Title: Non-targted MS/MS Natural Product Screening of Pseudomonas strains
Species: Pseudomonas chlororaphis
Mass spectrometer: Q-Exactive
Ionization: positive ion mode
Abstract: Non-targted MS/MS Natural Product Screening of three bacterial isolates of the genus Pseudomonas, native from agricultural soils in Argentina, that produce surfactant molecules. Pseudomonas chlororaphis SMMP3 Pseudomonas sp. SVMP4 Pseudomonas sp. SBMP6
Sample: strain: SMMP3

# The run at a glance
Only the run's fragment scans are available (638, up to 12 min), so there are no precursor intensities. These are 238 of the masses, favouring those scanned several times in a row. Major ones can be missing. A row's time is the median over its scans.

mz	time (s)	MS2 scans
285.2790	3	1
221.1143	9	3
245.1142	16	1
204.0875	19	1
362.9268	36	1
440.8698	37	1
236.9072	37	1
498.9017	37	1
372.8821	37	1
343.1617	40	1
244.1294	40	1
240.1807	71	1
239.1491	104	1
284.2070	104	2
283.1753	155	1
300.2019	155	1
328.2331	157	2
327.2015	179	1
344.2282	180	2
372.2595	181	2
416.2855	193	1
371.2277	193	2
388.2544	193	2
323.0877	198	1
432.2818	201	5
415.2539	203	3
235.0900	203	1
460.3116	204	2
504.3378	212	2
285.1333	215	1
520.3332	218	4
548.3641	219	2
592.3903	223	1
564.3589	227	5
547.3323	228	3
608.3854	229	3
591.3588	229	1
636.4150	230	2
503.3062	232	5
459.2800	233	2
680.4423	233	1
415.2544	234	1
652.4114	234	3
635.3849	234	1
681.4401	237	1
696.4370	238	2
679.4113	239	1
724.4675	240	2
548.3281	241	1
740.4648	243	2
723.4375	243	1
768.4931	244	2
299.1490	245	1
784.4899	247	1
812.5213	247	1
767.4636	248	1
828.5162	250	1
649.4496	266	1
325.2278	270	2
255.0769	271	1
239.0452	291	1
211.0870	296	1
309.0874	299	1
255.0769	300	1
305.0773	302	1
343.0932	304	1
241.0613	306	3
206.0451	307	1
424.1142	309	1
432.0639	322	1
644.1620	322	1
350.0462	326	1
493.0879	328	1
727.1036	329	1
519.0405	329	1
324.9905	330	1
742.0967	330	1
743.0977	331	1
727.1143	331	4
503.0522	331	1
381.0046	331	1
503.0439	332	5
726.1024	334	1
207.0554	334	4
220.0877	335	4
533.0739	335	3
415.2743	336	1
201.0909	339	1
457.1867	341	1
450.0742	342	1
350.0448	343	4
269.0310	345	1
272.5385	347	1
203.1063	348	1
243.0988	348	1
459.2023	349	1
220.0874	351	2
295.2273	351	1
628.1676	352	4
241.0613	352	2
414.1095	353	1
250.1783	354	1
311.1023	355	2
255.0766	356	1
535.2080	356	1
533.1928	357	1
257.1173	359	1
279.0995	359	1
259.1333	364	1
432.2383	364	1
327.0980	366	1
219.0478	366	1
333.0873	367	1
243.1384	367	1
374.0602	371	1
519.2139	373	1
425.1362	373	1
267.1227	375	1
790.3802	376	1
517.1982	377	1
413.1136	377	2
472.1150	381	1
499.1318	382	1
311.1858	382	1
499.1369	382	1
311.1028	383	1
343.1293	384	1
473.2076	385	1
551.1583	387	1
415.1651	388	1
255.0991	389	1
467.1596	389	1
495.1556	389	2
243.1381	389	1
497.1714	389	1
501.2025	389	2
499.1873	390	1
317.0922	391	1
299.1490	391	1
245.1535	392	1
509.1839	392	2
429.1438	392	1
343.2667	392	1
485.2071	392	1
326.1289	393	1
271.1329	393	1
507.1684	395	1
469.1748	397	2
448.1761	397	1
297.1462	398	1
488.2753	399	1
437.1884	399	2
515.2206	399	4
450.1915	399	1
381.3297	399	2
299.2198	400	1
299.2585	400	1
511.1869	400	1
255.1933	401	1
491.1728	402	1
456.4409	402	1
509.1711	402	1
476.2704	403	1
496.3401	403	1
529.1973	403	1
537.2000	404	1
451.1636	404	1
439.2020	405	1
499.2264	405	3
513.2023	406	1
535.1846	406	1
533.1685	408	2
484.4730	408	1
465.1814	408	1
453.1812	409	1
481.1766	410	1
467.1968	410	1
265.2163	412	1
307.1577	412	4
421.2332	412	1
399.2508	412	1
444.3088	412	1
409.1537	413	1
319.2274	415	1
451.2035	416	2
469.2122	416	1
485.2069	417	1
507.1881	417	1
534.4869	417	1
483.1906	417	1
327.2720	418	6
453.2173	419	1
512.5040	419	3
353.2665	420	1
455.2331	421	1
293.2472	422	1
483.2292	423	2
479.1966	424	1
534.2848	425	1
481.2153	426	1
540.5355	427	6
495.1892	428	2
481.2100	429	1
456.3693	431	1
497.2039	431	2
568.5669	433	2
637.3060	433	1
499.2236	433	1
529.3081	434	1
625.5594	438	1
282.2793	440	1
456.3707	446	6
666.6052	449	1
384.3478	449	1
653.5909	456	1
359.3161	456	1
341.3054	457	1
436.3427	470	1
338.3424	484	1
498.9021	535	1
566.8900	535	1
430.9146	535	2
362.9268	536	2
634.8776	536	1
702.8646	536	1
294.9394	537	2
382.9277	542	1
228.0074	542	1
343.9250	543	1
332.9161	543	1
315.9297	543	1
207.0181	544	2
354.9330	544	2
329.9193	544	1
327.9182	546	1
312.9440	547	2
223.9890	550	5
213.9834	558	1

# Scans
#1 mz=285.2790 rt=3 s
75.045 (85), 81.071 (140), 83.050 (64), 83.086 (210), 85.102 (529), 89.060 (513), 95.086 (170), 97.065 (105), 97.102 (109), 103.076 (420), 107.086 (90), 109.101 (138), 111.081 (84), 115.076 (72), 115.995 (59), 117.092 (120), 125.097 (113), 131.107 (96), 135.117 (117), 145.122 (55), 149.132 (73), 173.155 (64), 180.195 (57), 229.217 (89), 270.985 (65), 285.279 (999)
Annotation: Tentatively stearic acid, CCCCCCCCCCCCCCCCCC(=O)O or a related isomer (C18H36O2, [M+H]+). (p = 0.53).
Peak assignments:
- 75.045 C3H7O2+
- 81.071 C6H9+
- 83.050 C5H7O+
- 83.086 C6H11+
- 85.102 C6H13+
- 95.086 C7H11+
- 97.065 C6H9O+
- 97.102 C7H13+
- 103.076 C5H11O2+
- 107.086 C8H11+
- 109.101 C8H13+
- 111.081 C7H11O+
- 115.076 C6H11O2+
- 117.092 C6H13O2+
- 125.097 C8H13O+
- 131.107 C7H15O2+
- 135.117 C10H15+
- 145.122 C8H17O2+
- 173.155 C10H21O2+
- 229.217 C14H29O2+
- 285.279 C18H37O2+ precursor

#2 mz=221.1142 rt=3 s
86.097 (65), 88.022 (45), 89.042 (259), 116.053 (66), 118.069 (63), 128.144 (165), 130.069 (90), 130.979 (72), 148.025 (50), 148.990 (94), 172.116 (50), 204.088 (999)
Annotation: Tentatively amino N,N-dibutylcarbamodithioate, CCCCN(CCCC)C(=S)SN (C9H20N2S2, [M+H]+). (p = 0.59).
Peak assignments:
- 86.097 C5H12N+
- 88.022 C3H6NS+
- 89.042 C4H9S+
- 116.053 C5H10NS+
- 118.069 C5H12NS+
- 128.144 C8H18N+
- 130.069 C6H12NS+
- 148.025 C5H10NS2+
- 172.116 C9H18NS+
- 204.088 C9H18NS2+
Possible structures for C9H20N2S2 [M+H]+ (probability):
- amino N,N-dibutylcarbamodithioate, CCCCN(CCCC)C(=S)SN 0.59
- other 0.41

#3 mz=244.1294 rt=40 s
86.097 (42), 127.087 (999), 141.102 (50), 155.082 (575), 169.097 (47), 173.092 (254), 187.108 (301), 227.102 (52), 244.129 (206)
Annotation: Tentatively Gly-Pro-Ala, CC(NC(=O)C1CCCN1C(=O)CN)C(=O)O or a related isomer (C10H17N3O4, [M+H]+). (p = 0.60). Class: Polypeptides.
Peak assignments:
- 86.097 C5H12N+
- 127.087 C6H11N2O+
- 141.102 C7H13N2O+
- 155.082 C7H11N2O2+
- 169.097 C8H13N2O2+
- 173.092 C7H13N2O3+
- 187.108 C8H15N2O3+
- 244.129 C10H18N3O4+ precursor

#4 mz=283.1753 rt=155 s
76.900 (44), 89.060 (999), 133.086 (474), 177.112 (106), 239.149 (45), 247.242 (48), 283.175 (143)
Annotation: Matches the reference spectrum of Hexaethylene glycol. Formula C12H26O7, ion [M+H]+, structure OCCOCCOCCOCCOCCOCCO.
Peak assignments:
- 89.060 C4H9O2+ (*CCOCCO)
- 133.086 C6H13O3+ (*CCOCCOCCO)
- 177.112 C8H17O4+ (*CCOCCOCCOCCO)
- 239.149 C10H23O6+
- 283.175 C12H27O7+ precursor

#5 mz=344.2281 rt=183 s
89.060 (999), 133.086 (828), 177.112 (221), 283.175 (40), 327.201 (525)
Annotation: C14H30O8, seen as [M+NH4]+; assigned to heptaethylene glycol, OCCOCCOCCOCCOCCOCCOCCO. (p = 0.96). Class: Organooxygen compounds.
Peak assignments:
- 89.060 C4H9O2+ (*CCOCCO)
- 133.086 C6H13O3+ (*CCOCCOCCO)
- 177.112 C8H17O4+ (*CCOCCOCCOCCO)
- 283.175 C12H27O7+ (*OCCOCCOCCOCCOCCOCCO)
Possible structures for C14H30O8 [M+NH4]+ (probability):
- heptaethylene glycol, OCCOCCOCCOCCOCCOCCOCCO 0.96
- other 0.04

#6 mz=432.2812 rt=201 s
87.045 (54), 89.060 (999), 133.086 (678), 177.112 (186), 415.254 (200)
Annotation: [M+NH4]+ of C18H38O10, probably Nonaethylene glycol, OCCOCCOCCOCCOCCOCCOCCOCCOCCO. (p = 0.88). Class: Organooxygen compounds.
Peak assignments:
- 87.045 C4H7O2+
- 89.060 C4H9O2+ (*CCOCCO)
- 133.086 C6H13O3+ (*CCOCCOCCO)
- 177.112 C8H17O4+ (*CCOCCOCCOCCO)
- 415.254 C18H39O10+
Possible structures for C18H38O10 [M+NH4]+ (probability):
- Nonaethylene glycol, OCCOCCOCCOCCOCCOCCOCCOCCOCCO 0.88
- other 0.12

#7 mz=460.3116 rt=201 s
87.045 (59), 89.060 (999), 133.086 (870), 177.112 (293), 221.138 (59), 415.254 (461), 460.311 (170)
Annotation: Tentatively PEG-10EO, CCOCCOCCOCCOCCOCCOCCOCCOCCOCCO (C20H42O10, [M+NH4]+). (p = 0.55). Class: Organooxygen compounds.
Peak assignments:
- 87.045 C4H7O2+
- 89.060 C4H9O2+
- 133.086 C6H13O3+
- 177.112 C8H17O4+
- 221.138 C10H21O5+
- 415.254 C18H39O10+
- 460.311 C20H46NO10+ precursor
Possible structures for C20H42O10 [M+NH4]+ (probability):
- PEG-10EO, CCOCCOCCOCCOCCOCCOCCOCCOCCOCCO 0.55
- other 0.45

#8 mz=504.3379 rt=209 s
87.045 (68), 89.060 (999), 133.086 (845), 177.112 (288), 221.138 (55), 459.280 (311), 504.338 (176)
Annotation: Tentatively CCOCCOCCOCCOCCOCCOCCOCCOCCOCCOCCO (C22H46O11, [M+NH4]+). (p = 0.64). Class: Organooxygen compounds.
Peak assignments:
- 87.045 C4H7O2+
- 89.060 C4H9O2+
- 133.086 C6H13O3+
- 177.112 C8H17O4+
- 221.138 C10H21O5+
- 459.280 C20H43O11+
- 504.338 C22H50NO11+ precursor
Possible structures for C22H46O11 [M+NH4]+ (probability):
- CCOCCOCCOCCOCCOCCOCCOCCOCCOCCOCCO 0.64
- OCCOCCOCCOCCOCCCCOCCOCCOCCOCCOCCO 0.03
- other 0.33

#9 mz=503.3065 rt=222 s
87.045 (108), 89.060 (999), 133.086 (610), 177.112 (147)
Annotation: Putatively undecaethylene glycol (C22H46O12, [M+H]+): OCCOCCOCCOCCOCCOCCOCCOCCOCCOCCOCCO.
Peak assignments:
- 87.045 C4H7O2+
- 89.060 C4H9O2+ (*CCOCCO)
- 133.086 C6H13O3+ (*CCOCCOCCO)
- 177.112 C8H17O4+ (*CCOCCOCCOCCO)

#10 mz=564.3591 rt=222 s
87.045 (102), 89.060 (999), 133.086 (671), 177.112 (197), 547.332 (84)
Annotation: Putatively dodecaethylene glycol (C24H50O13, [M+NH4]+): C(O)COCCOCCOCCOCCOCCOCCOCCOCCOCCOCCOCCO Isomers are not excluded. Class: Organic oxygen compounds > Organooxygen compounds.
Peak assignments:
- 87.045 C4H7O2+
- 89.060 C4H9O2+ (*CCOCCO)
- 133.086 C6H13O3+ (*CCOCCOCCO)
- 177.112 C8H17O4+ (*CCOCCOCCOCCO)
- 547.332 C24H51O13+

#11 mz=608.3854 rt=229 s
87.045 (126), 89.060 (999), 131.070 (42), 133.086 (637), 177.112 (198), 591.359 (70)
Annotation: C26H54O14, [M+NH4]+: HO-PEG13-OH or an isomer (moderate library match). OCCOCCOCCOCCOCCOCCOCCOCCOCCOCCOCCOCCOCCO.
Peak assignments:
- 87.045 C4H7O2+
- 89.060 C4H9O2+
- 133.086 C6H13O3+
- 177.112 C8H17O4+

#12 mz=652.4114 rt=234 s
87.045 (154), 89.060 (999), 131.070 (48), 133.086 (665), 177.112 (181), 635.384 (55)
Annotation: C28H58O15, [M+NH4]+: HO-PEG14-OH or an isomer (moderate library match). OCCOCCOCCOCCOCCOCCOCCOCCOCCOCCOCCOCCOCCOCCO.
Peak assignments:
- 87.045 C4H7O2+
- 89.060 C4H9O2+
- 131.070 C6H11O3+
- 133.086 C6H13O3+
- 177.112 C8H17O4+

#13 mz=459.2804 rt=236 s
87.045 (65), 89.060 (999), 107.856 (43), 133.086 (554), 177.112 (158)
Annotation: C20H42O11, seen as [M+H]+; assigned to decaethylene glycol, OCCOCCOCCOCCOCCOCCOCCOCCOCCOCCO. (p = 0.92). Class: Organooxygen compounds.
Peak assignments:
- 87.045 C4H7O2+
- 89.060 C4H9O2+ (*CCOCCO)
- 133.086 C6H13O3+ (*CCOCCOCCO)
- 177.112 C8H17O4+ (*CCOCCOCCOCCO)
Possible structures for C20H42O11 [M+H]+ (probability):
- decaethylene glycol, OCCOCCOCCOCCOCCOCCOCCOCCOCCOCCO 0.92
- other 0.08

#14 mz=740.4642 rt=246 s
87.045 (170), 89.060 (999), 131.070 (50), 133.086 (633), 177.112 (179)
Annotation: [M+NH4]+ of C32H66O17, probably HO-PEG16-OH, OCCOCCOCCOCCOCCOCCOCCOCCOCCOCCOCCOCCOCCOCCOCCOCCO. (p = 0.84). Class: Organooxygen compounds.
Peak assignments:
- 87.045 C4H7O2+
- 89.060 C4H9O2+ (*CCOCCO)
- 131.070 C6H11O3+
- 133.086 C6H13O3+ (*CCOCCOCCO)
- 177.112 C8H17O4+ (*CCOCCOCCOCCO)
Possible structures for C32H66O17 [M+NH4]+ (probability):
- HO-PEG16-OH, OCCOCCOCCOCCOCCOCCOCCOCCOCCOCCOCCOCCOCCOCCOCCOCCO 0.84
- other 0.16

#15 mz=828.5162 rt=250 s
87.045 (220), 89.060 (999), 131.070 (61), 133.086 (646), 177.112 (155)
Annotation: [M+NH4]+ of C36H74O19, probably OCCOCCOCCOCCOCCOCCOCCOCCOCCOCCOCCOCCOCCOCCOCCOCCOCCOCCO. (p = 0.70). Class: Organooxygen compounds.
Peak assignments:
- 87.045 C4H7O2+
- 89.060 C4H9O2+ (*CCOCCO)
- 131.070 C6H11O3+
- 133.086 C6H13O3+ (*CCOCCOCCO)
- 177.112 C8H17O4+ (*CCOCCOCCOCCO)
Possible structures for C36H74O19 [M+NH4]+ (probability):
- OCCOCCOCCOCCOCCOCCOCCOCCOCCOCCOCCOCCOCCOCCOCCOCCOCCOCCO 0.70
- other 0.30

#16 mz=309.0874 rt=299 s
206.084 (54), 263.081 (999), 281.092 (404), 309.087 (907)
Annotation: [M+H]+ of C17H12N2O4, probably Flazin, O=C(O)c1cc2c([nH]c3ccccc32)c(-c2ccc(CO)o2)n1. (p = 0.76).
Peak assignments:
- 263.081 C16H11N2O2+
- 309.087 C17H13N2O4+ precursor
Possible structures for C17H12N2O4 [M+H]+ (probability):
- Flazin, O=C(O)c1cc2c([nH]c3ccccc32)c(-c2ccc(CO)o2)n1 0.76
- other 0.24

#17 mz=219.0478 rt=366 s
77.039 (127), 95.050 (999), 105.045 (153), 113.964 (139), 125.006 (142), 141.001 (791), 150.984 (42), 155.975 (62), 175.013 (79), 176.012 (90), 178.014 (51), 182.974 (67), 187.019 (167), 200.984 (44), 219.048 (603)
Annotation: Tentatively Diphenylsulfone, O=S(=O)(c1ccccc1)c1ccccc1 (C12H10O2S, [M+H]+). The call may need more than this one scan. (p = 0.51).
Peak assignments:
- 77.039 C6H5+
- 95.050 C6H7O+
- 125.006 C6H5OS+
- 141.001 C6H5O2S+
- 219.048 C12H11O2S+ precursor
Possible structures for C12H10O2S [M+H]+ (probability):
- Diphenylsulfone, O=S(=O)(c1ccccc1)c1ccccc1 0.51
- other 0.49

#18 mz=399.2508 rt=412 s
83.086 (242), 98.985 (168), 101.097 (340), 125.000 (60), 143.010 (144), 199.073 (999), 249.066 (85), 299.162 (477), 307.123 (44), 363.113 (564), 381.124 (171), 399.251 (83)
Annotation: C18H39O7P, seen as [M+H]+; assigned to Tri(butoxyethyl)phosphate, CCCCOCCOP(=O)(OCCOCCCC)OCCOCCCC. (p = 0.91). Class: Organic phosphoric acids and derivatives.
Peak assignments:
- 83.086 C6H11+
- 98.985 H4O4P+
- 101.097 C6H13O+ (*CCOCCCC)
- 125.000 C2H6O4P+
- 143.010 C2H8O5P+
- 199.073 C6H16O5P+
- 399.251 C18H40O7P+ precursor
Possible structures for C18H39O7P [M+H]+ (probability):
- Tri(butoxyethyl)phosphate, CCCCOCCOP(=O)(OCCOCCCC)OCCOCCCC 0.91
- other 0.09

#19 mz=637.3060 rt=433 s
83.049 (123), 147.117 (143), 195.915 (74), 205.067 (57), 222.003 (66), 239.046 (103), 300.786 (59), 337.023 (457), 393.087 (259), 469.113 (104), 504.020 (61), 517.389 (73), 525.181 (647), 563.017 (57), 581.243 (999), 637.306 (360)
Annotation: Tentatively CC(C)(C)c1ccc(OP2(=O)OCC3(CO2)COP(=O)(Oc2ccc(C(C)(C)C)cc2C(C)(C)C)OC3)c(C(C)(C)C)c1 (C33H50O8P2, [M+H]+). (p = 0.64).
Peak assignments:
- 83.049 C5H7O+
- 147.117 C11H15+
- 239.046 C4H17O7P2+
- 393.087 C15H23O8P2+
- 525.181 C25H35O8P2+
- 581.243 C29H43O8P2+
- 637.306 C33H51O8P2+ precursor
Possible structures for C33H50O8P2 [M+H]+ (probability):
- CC(C)(C)c1ccc(OP2(=O)OCC3(CO2)COP(=O)(Oc2ccc(C(C)(C)C)cc2C(C)(C)C)OC3)c(C(C)(C)C)c1 0.64
- other 0.36

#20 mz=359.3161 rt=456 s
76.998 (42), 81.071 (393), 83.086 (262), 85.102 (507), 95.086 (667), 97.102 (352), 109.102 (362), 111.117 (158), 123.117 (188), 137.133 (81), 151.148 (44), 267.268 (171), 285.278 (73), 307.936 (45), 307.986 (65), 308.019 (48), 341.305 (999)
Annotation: Tentative: MG 18:0 (C21H42O4, [M+H]+). Class: monoacylglycerol.
Peak assignments:
- 81.071 C6H9+
- 83.086 C6H11+
- 85.102 C6H13+
- 95.086 C7H11+
- 97.102 C7H13+
- 109.102 C8H13+
- 111.117 C8H15+
- 123.117 C9H15+
- 137.133 C10H17+
- 151.148 C11H19+
- 267.268 C18H35O+
- 341.305 C21H41O3+

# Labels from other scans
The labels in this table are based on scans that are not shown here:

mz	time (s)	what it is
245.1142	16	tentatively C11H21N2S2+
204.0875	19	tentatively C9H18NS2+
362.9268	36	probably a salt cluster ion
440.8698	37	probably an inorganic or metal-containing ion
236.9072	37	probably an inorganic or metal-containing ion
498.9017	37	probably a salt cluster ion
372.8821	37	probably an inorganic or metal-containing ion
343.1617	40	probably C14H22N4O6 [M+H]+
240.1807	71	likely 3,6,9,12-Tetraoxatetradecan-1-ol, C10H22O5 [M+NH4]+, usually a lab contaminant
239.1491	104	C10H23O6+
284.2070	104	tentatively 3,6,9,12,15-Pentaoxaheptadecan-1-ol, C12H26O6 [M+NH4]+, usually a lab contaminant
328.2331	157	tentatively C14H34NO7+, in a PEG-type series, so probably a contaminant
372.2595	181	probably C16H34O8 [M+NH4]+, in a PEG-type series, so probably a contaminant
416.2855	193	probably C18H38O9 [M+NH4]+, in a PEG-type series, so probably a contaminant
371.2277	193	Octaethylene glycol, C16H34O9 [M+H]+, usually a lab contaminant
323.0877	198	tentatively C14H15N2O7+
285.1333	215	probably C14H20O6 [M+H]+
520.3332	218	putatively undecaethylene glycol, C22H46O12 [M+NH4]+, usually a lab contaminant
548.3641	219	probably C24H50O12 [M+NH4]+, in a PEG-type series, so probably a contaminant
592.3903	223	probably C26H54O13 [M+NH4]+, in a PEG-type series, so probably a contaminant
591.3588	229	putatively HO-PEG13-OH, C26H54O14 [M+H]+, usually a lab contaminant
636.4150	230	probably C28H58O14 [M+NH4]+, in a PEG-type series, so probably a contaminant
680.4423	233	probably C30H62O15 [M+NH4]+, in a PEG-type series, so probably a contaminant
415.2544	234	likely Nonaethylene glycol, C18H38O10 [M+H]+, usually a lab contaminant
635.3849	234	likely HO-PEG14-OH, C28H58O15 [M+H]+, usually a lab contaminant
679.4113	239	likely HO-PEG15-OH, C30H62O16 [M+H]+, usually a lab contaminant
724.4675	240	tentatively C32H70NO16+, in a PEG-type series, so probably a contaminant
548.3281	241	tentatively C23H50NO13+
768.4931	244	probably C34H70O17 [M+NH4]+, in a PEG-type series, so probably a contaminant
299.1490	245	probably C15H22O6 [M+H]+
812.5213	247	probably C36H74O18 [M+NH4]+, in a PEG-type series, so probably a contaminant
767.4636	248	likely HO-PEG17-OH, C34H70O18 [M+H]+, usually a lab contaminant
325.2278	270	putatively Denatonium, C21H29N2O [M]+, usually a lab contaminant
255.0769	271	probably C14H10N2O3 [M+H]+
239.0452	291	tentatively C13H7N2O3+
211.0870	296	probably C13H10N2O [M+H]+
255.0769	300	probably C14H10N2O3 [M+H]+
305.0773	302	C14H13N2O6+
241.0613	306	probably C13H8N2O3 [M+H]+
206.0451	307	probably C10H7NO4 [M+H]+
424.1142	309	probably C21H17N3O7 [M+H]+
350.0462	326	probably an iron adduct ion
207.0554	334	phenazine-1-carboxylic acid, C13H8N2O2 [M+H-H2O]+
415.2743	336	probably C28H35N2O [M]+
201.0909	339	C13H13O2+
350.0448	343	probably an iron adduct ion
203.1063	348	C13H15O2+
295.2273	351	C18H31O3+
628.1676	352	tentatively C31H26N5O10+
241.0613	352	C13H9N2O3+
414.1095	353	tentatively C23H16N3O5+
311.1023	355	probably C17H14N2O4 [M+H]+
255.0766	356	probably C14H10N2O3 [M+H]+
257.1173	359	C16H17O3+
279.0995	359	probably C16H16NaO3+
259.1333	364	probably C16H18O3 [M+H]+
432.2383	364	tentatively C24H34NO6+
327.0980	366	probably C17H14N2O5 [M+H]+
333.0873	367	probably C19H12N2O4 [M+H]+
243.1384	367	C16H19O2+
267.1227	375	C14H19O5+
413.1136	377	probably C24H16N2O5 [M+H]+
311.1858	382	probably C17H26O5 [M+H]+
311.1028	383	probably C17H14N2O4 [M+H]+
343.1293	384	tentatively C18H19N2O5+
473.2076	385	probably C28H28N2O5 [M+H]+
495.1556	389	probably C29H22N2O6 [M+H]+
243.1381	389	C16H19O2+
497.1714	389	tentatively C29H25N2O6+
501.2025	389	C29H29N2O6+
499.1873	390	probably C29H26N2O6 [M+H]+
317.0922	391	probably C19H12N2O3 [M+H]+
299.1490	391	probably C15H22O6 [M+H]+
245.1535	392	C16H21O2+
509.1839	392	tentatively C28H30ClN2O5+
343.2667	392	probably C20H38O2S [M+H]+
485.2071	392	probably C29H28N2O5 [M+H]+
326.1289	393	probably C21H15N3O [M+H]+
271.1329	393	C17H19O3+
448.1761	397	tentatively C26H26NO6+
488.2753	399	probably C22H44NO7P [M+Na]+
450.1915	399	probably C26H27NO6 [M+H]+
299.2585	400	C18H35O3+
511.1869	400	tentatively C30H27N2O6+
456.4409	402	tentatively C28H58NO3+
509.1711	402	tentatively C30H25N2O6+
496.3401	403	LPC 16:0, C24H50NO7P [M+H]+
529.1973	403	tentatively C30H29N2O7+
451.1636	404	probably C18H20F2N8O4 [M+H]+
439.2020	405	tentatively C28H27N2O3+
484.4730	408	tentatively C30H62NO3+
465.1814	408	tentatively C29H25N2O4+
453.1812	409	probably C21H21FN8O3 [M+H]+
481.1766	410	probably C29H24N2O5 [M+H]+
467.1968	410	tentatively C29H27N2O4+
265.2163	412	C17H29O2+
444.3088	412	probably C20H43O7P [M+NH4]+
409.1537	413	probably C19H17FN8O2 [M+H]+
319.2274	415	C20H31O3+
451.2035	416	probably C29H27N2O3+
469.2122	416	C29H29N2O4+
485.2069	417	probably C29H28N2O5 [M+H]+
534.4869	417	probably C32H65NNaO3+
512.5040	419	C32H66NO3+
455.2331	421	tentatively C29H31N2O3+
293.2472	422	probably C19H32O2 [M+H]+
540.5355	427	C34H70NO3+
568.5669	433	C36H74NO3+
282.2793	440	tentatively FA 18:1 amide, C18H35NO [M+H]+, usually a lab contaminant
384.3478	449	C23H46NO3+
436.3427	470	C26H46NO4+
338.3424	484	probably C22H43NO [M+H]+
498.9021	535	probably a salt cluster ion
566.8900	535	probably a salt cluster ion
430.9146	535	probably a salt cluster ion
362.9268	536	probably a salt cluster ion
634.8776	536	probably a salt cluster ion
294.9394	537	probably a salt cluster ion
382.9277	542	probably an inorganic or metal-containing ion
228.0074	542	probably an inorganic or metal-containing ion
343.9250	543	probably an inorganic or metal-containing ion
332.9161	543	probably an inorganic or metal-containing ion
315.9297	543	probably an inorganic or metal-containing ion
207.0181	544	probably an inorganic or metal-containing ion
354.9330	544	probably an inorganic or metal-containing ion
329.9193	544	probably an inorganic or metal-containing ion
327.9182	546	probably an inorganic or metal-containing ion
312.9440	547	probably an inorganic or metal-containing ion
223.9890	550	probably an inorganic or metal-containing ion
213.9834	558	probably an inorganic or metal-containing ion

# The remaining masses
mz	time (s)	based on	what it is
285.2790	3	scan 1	tentatively stearic acid or an isomer, C18H36O2 [M+H]+
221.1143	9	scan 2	tentatively amino N,N-dibutylcarbamodithioate, C9H20N2S2 [M+H]+
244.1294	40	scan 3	tentatively Gly-Pro-Ala or an isomer, C10H17N3O4 [M+H]+
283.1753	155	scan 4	putatively Hexaethylene glycol, C12H26O7 [M+H]+, usually a lab contaminant
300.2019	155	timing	probably [M+NH4]+ of the molecule that gives 283.1753 (putatively Hexaethylene glycol), usually a lab contaminant
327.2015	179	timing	probably [M+H]+ of the molecule that gives 344.2282 (heptaethylene glycol), usually a lab contaminant
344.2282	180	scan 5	heptaethylene glycol, C14H30O8 [M+NH4]+, usually a lab contaminant
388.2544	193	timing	probably [M+NH4]+ of the molecule that gives 371.2277 (Octaethylene glycol), usually a lab contaminant
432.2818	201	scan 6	likely Nonaethylene glycol, C18H38O10 [M+NH4]+, usually a lab contaminant
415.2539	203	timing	probably [M+H]+ of the molecule that gives 432.2818 (likely Nonaethylene glycol), usually a lab contaminant
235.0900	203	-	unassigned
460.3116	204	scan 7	tentatively PEG-10EO, C20H42O10 [M+NH4]+, usually a lab contaminant
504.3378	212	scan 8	tentatively CCOCCOCCOCCOCCOCCOCCOCCOCCOCCOCCO, C22H46O11 [M+NH4]+, usually a lab contaminant
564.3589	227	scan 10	putatively dodecaethylene glycol, C24H50O13 [M+NH4]+, usually a lab contaminant
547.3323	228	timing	probably [M+H]+ of the molecule that gives 564.3589 (putatively dodecaethylene glycol), usually a lab contaminant
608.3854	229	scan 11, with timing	probably [M+NH4]+ of the molecule that gives 591.3588 (putatively HO-PEG13-OH), usually a lab contaminant
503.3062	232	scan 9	putatively undecaethylene glycol, C22H46O12 [M+H]+, usually a lab contaminant
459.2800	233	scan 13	decaethylene glycol, C20H42O11 [M+H]+, usually a lab contaminant
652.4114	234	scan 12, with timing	probably [M+NH4]+ of the molecule that gives 635.3849 (likely HO-PEG14-OH), usually a lab contaminant
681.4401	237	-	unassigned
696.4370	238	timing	probably [M+NH4]+ of the molecule that gives 679.4113 (likely HO-PEG15-OH), usually a lab contaminant
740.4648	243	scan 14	likely HO-PEG16-OH, C32H66O17 [M+NH4]+, usually a lab contaminant
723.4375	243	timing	probably [M+H]+ of the molecule that gives 740.4648 (likely HO-PEG16-OH), usually a lab contaminant
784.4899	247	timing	probably [M+NH4]+ of the molecule that gives 767.4636 (likely HO-PEG17-OH), usually a lab contaminant
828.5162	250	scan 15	likely OCCOCCOCCOCCOCCOCCOCCOCCOCCOCCOCCOCCOCCOCCOCCOCCOCCOCCO, C36H74O19 [M+NH4]+, usually a lab contaminant
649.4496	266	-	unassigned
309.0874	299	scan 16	likely Flazin, C17H12N2O4 [M+H]+
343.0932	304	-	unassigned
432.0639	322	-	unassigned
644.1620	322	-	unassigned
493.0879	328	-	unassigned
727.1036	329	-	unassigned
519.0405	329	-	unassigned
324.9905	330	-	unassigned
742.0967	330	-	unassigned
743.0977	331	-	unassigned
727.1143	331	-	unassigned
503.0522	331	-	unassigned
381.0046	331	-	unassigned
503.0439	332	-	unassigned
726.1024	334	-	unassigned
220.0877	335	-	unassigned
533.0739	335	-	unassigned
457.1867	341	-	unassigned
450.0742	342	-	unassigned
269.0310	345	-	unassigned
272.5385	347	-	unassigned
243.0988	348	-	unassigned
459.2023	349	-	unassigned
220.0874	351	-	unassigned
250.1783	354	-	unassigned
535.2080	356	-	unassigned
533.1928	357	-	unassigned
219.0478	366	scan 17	tentatively Diphenylsulfone, C12H10O2S [M+H]+, usually a lab contaminant
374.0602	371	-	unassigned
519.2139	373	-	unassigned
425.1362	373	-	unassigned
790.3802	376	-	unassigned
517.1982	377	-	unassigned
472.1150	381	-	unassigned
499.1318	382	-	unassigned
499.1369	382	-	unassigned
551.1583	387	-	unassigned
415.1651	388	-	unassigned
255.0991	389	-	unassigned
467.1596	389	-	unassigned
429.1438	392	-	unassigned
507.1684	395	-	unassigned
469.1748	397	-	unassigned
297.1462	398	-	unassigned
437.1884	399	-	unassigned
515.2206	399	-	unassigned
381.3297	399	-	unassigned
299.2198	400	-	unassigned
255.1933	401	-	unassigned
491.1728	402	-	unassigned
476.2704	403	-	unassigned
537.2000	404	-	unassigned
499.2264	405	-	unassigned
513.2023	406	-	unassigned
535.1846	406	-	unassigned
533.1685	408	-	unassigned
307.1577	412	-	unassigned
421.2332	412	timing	probably [M+Na]+ of the molecule that gives 399.2508 (Tri(butoxyethyl)phosphate), usually a lab contaminant
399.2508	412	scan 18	Tri(butoxyethyl)phosphate, C18H39O7P [M+H]+, usually a lab contaminant
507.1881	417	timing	probably [M+Na]+ of the molecule that gives 485.2069 (C29H28N2O5)
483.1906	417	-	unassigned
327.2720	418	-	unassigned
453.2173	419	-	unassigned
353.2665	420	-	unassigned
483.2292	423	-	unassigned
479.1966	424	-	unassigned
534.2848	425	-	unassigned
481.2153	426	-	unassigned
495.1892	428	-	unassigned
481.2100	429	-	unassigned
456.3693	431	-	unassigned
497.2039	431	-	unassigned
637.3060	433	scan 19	tentatively CC(C)(C)c1ccc(OP2(=O)OCC3(CO2)COP(=O)(Oc2ccc(C(C)(C)C)cc2C(C)(C)C)OC3)c(C(C)(C)C)c1, C33H50O8P2 [M+H]+, usually a lab contaminant
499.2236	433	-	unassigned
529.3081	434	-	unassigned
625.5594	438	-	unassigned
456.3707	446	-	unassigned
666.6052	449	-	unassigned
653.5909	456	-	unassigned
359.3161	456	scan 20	tentatively MG 18:0 or an isomer, C21H42O4 [M+H]+
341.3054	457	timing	probably [M+H-H2O]+ of the molecule that gives 359.3161 (tentatively MG 18:0 or an isomer)
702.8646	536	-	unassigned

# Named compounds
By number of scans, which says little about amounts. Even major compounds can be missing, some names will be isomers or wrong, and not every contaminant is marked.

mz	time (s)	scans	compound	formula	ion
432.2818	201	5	likely Nonaethylene glycol, usually a lab contaminant	C18H38O10	[M+NH4]+
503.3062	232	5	putatively undecaethylene glycol, usually a lab contaminant	C22H46O12	[M+H]+
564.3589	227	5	putatively dodecaethylene glycol, usually a lab contaminant	C24H50O13	[M+NH4]+
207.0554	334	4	phenazine-1-carboxylic acid	C13H8N2O2	[M+H-H2O]+
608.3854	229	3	putatively HO-PEG13-OH, usually a lab contaminant	C26H54O14	probably [M+NH4]+
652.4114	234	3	likely HO-PEG14-OH, usually a lab contaminant	C28H58O15	probably [M+NH4]+
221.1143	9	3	tentatively amino N,N-dibutylcarbamodithioate	C9H20N2S2	[M+H]+
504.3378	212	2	tentatively CCOCCOCCOCCOCCOCCOCCOCCOCCOCCOCCO, usually a lab contaminant	C22H46O11	[M+NH4]+
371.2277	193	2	Octaethylene glycol, usually a lab contaminant	C16H34O9	[M+H]+
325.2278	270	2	putatively Denatonium, usually a lab contaminant	C21H29N2O	[M]+
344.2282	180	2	heptaethylene glycol, usually a lab contaminant	C14H30O8	[M+NH4]+
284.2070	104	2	tentatively 3,6,9,12,15-Pentaoxaheptadecan-1-ol, usually a lab contaminant	C12H26O6	[M+NH4]+
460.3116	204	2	tentatively PEG-10EO, usually a lab contaminant	C20H42O10	[M+NH4]+
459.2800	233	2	decaethylene glycol, usually a lab contaminant	C20H42O11	[M+H]+
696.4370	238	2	likely HO-PEG15-OH, usually a lab contaminant	C30H62O16	probably [M+NH4]+
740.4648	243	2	likely HO-PEG16-OH, usually a lab contaminant	C32H66O17	[M+NH4]+
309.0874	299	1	likely Flazin	C17H12N2O4	[M+H]+
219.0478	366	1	tentatively Diphenylsulfone, usually a lab contaminant	C12H10O2S	[M+H]+
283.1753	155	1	putatively Hexaethylene glycol, usually a lab contaminant	C12H26O7	[M+H]+
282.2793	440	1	tentatively FA 18:1 amide, usually a lab contaminant	C18H35NO	[M+H]+
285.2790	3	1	tentatively stearic acid or an isomer	C18H36O2	[M+H]+
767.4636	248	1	likely HO-PEG17-OH, usually a lab contaminant	C34H70O18	[M+H]+
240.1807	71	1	likely 3,6,9,12-Tetraoxatetradecan-1-ol, usually a lab contaminant	C10H22O5	[M+NH4]+
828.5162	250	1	likely OCCOCCOCCOCCOCCOCCOCCOCCOCCOCCOCCOCCOCCOCCOCCOCCOCCOCCO, usually a lab contaminant	C36H74O19	[M+NH4]+
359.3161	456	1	tentatively MG 18:0 or an isomer	C21H42O4	[M+H]+
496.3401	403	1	LPC 16:0	C24H50NO7P	[M+H]+
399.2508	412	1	Tri(butoxyethyl)phosphate, usually a lab contaminant	C18H39O7P	[M+H]+
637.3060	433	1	tentatively CC(C)(C)c1ccc(OP2(=O)OCC3(CO2)COP(=O)(Oc2ccc(C(C)(C)C)cc2C(C)(C)C)OC3)c(C(C)(C)C)c1, usually a lab contaminant	C33H50O8P2	[M+H]+
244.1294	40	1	tentatively Gly-Pro-Ala or an isomer	C10H17N3O4	[M+H]+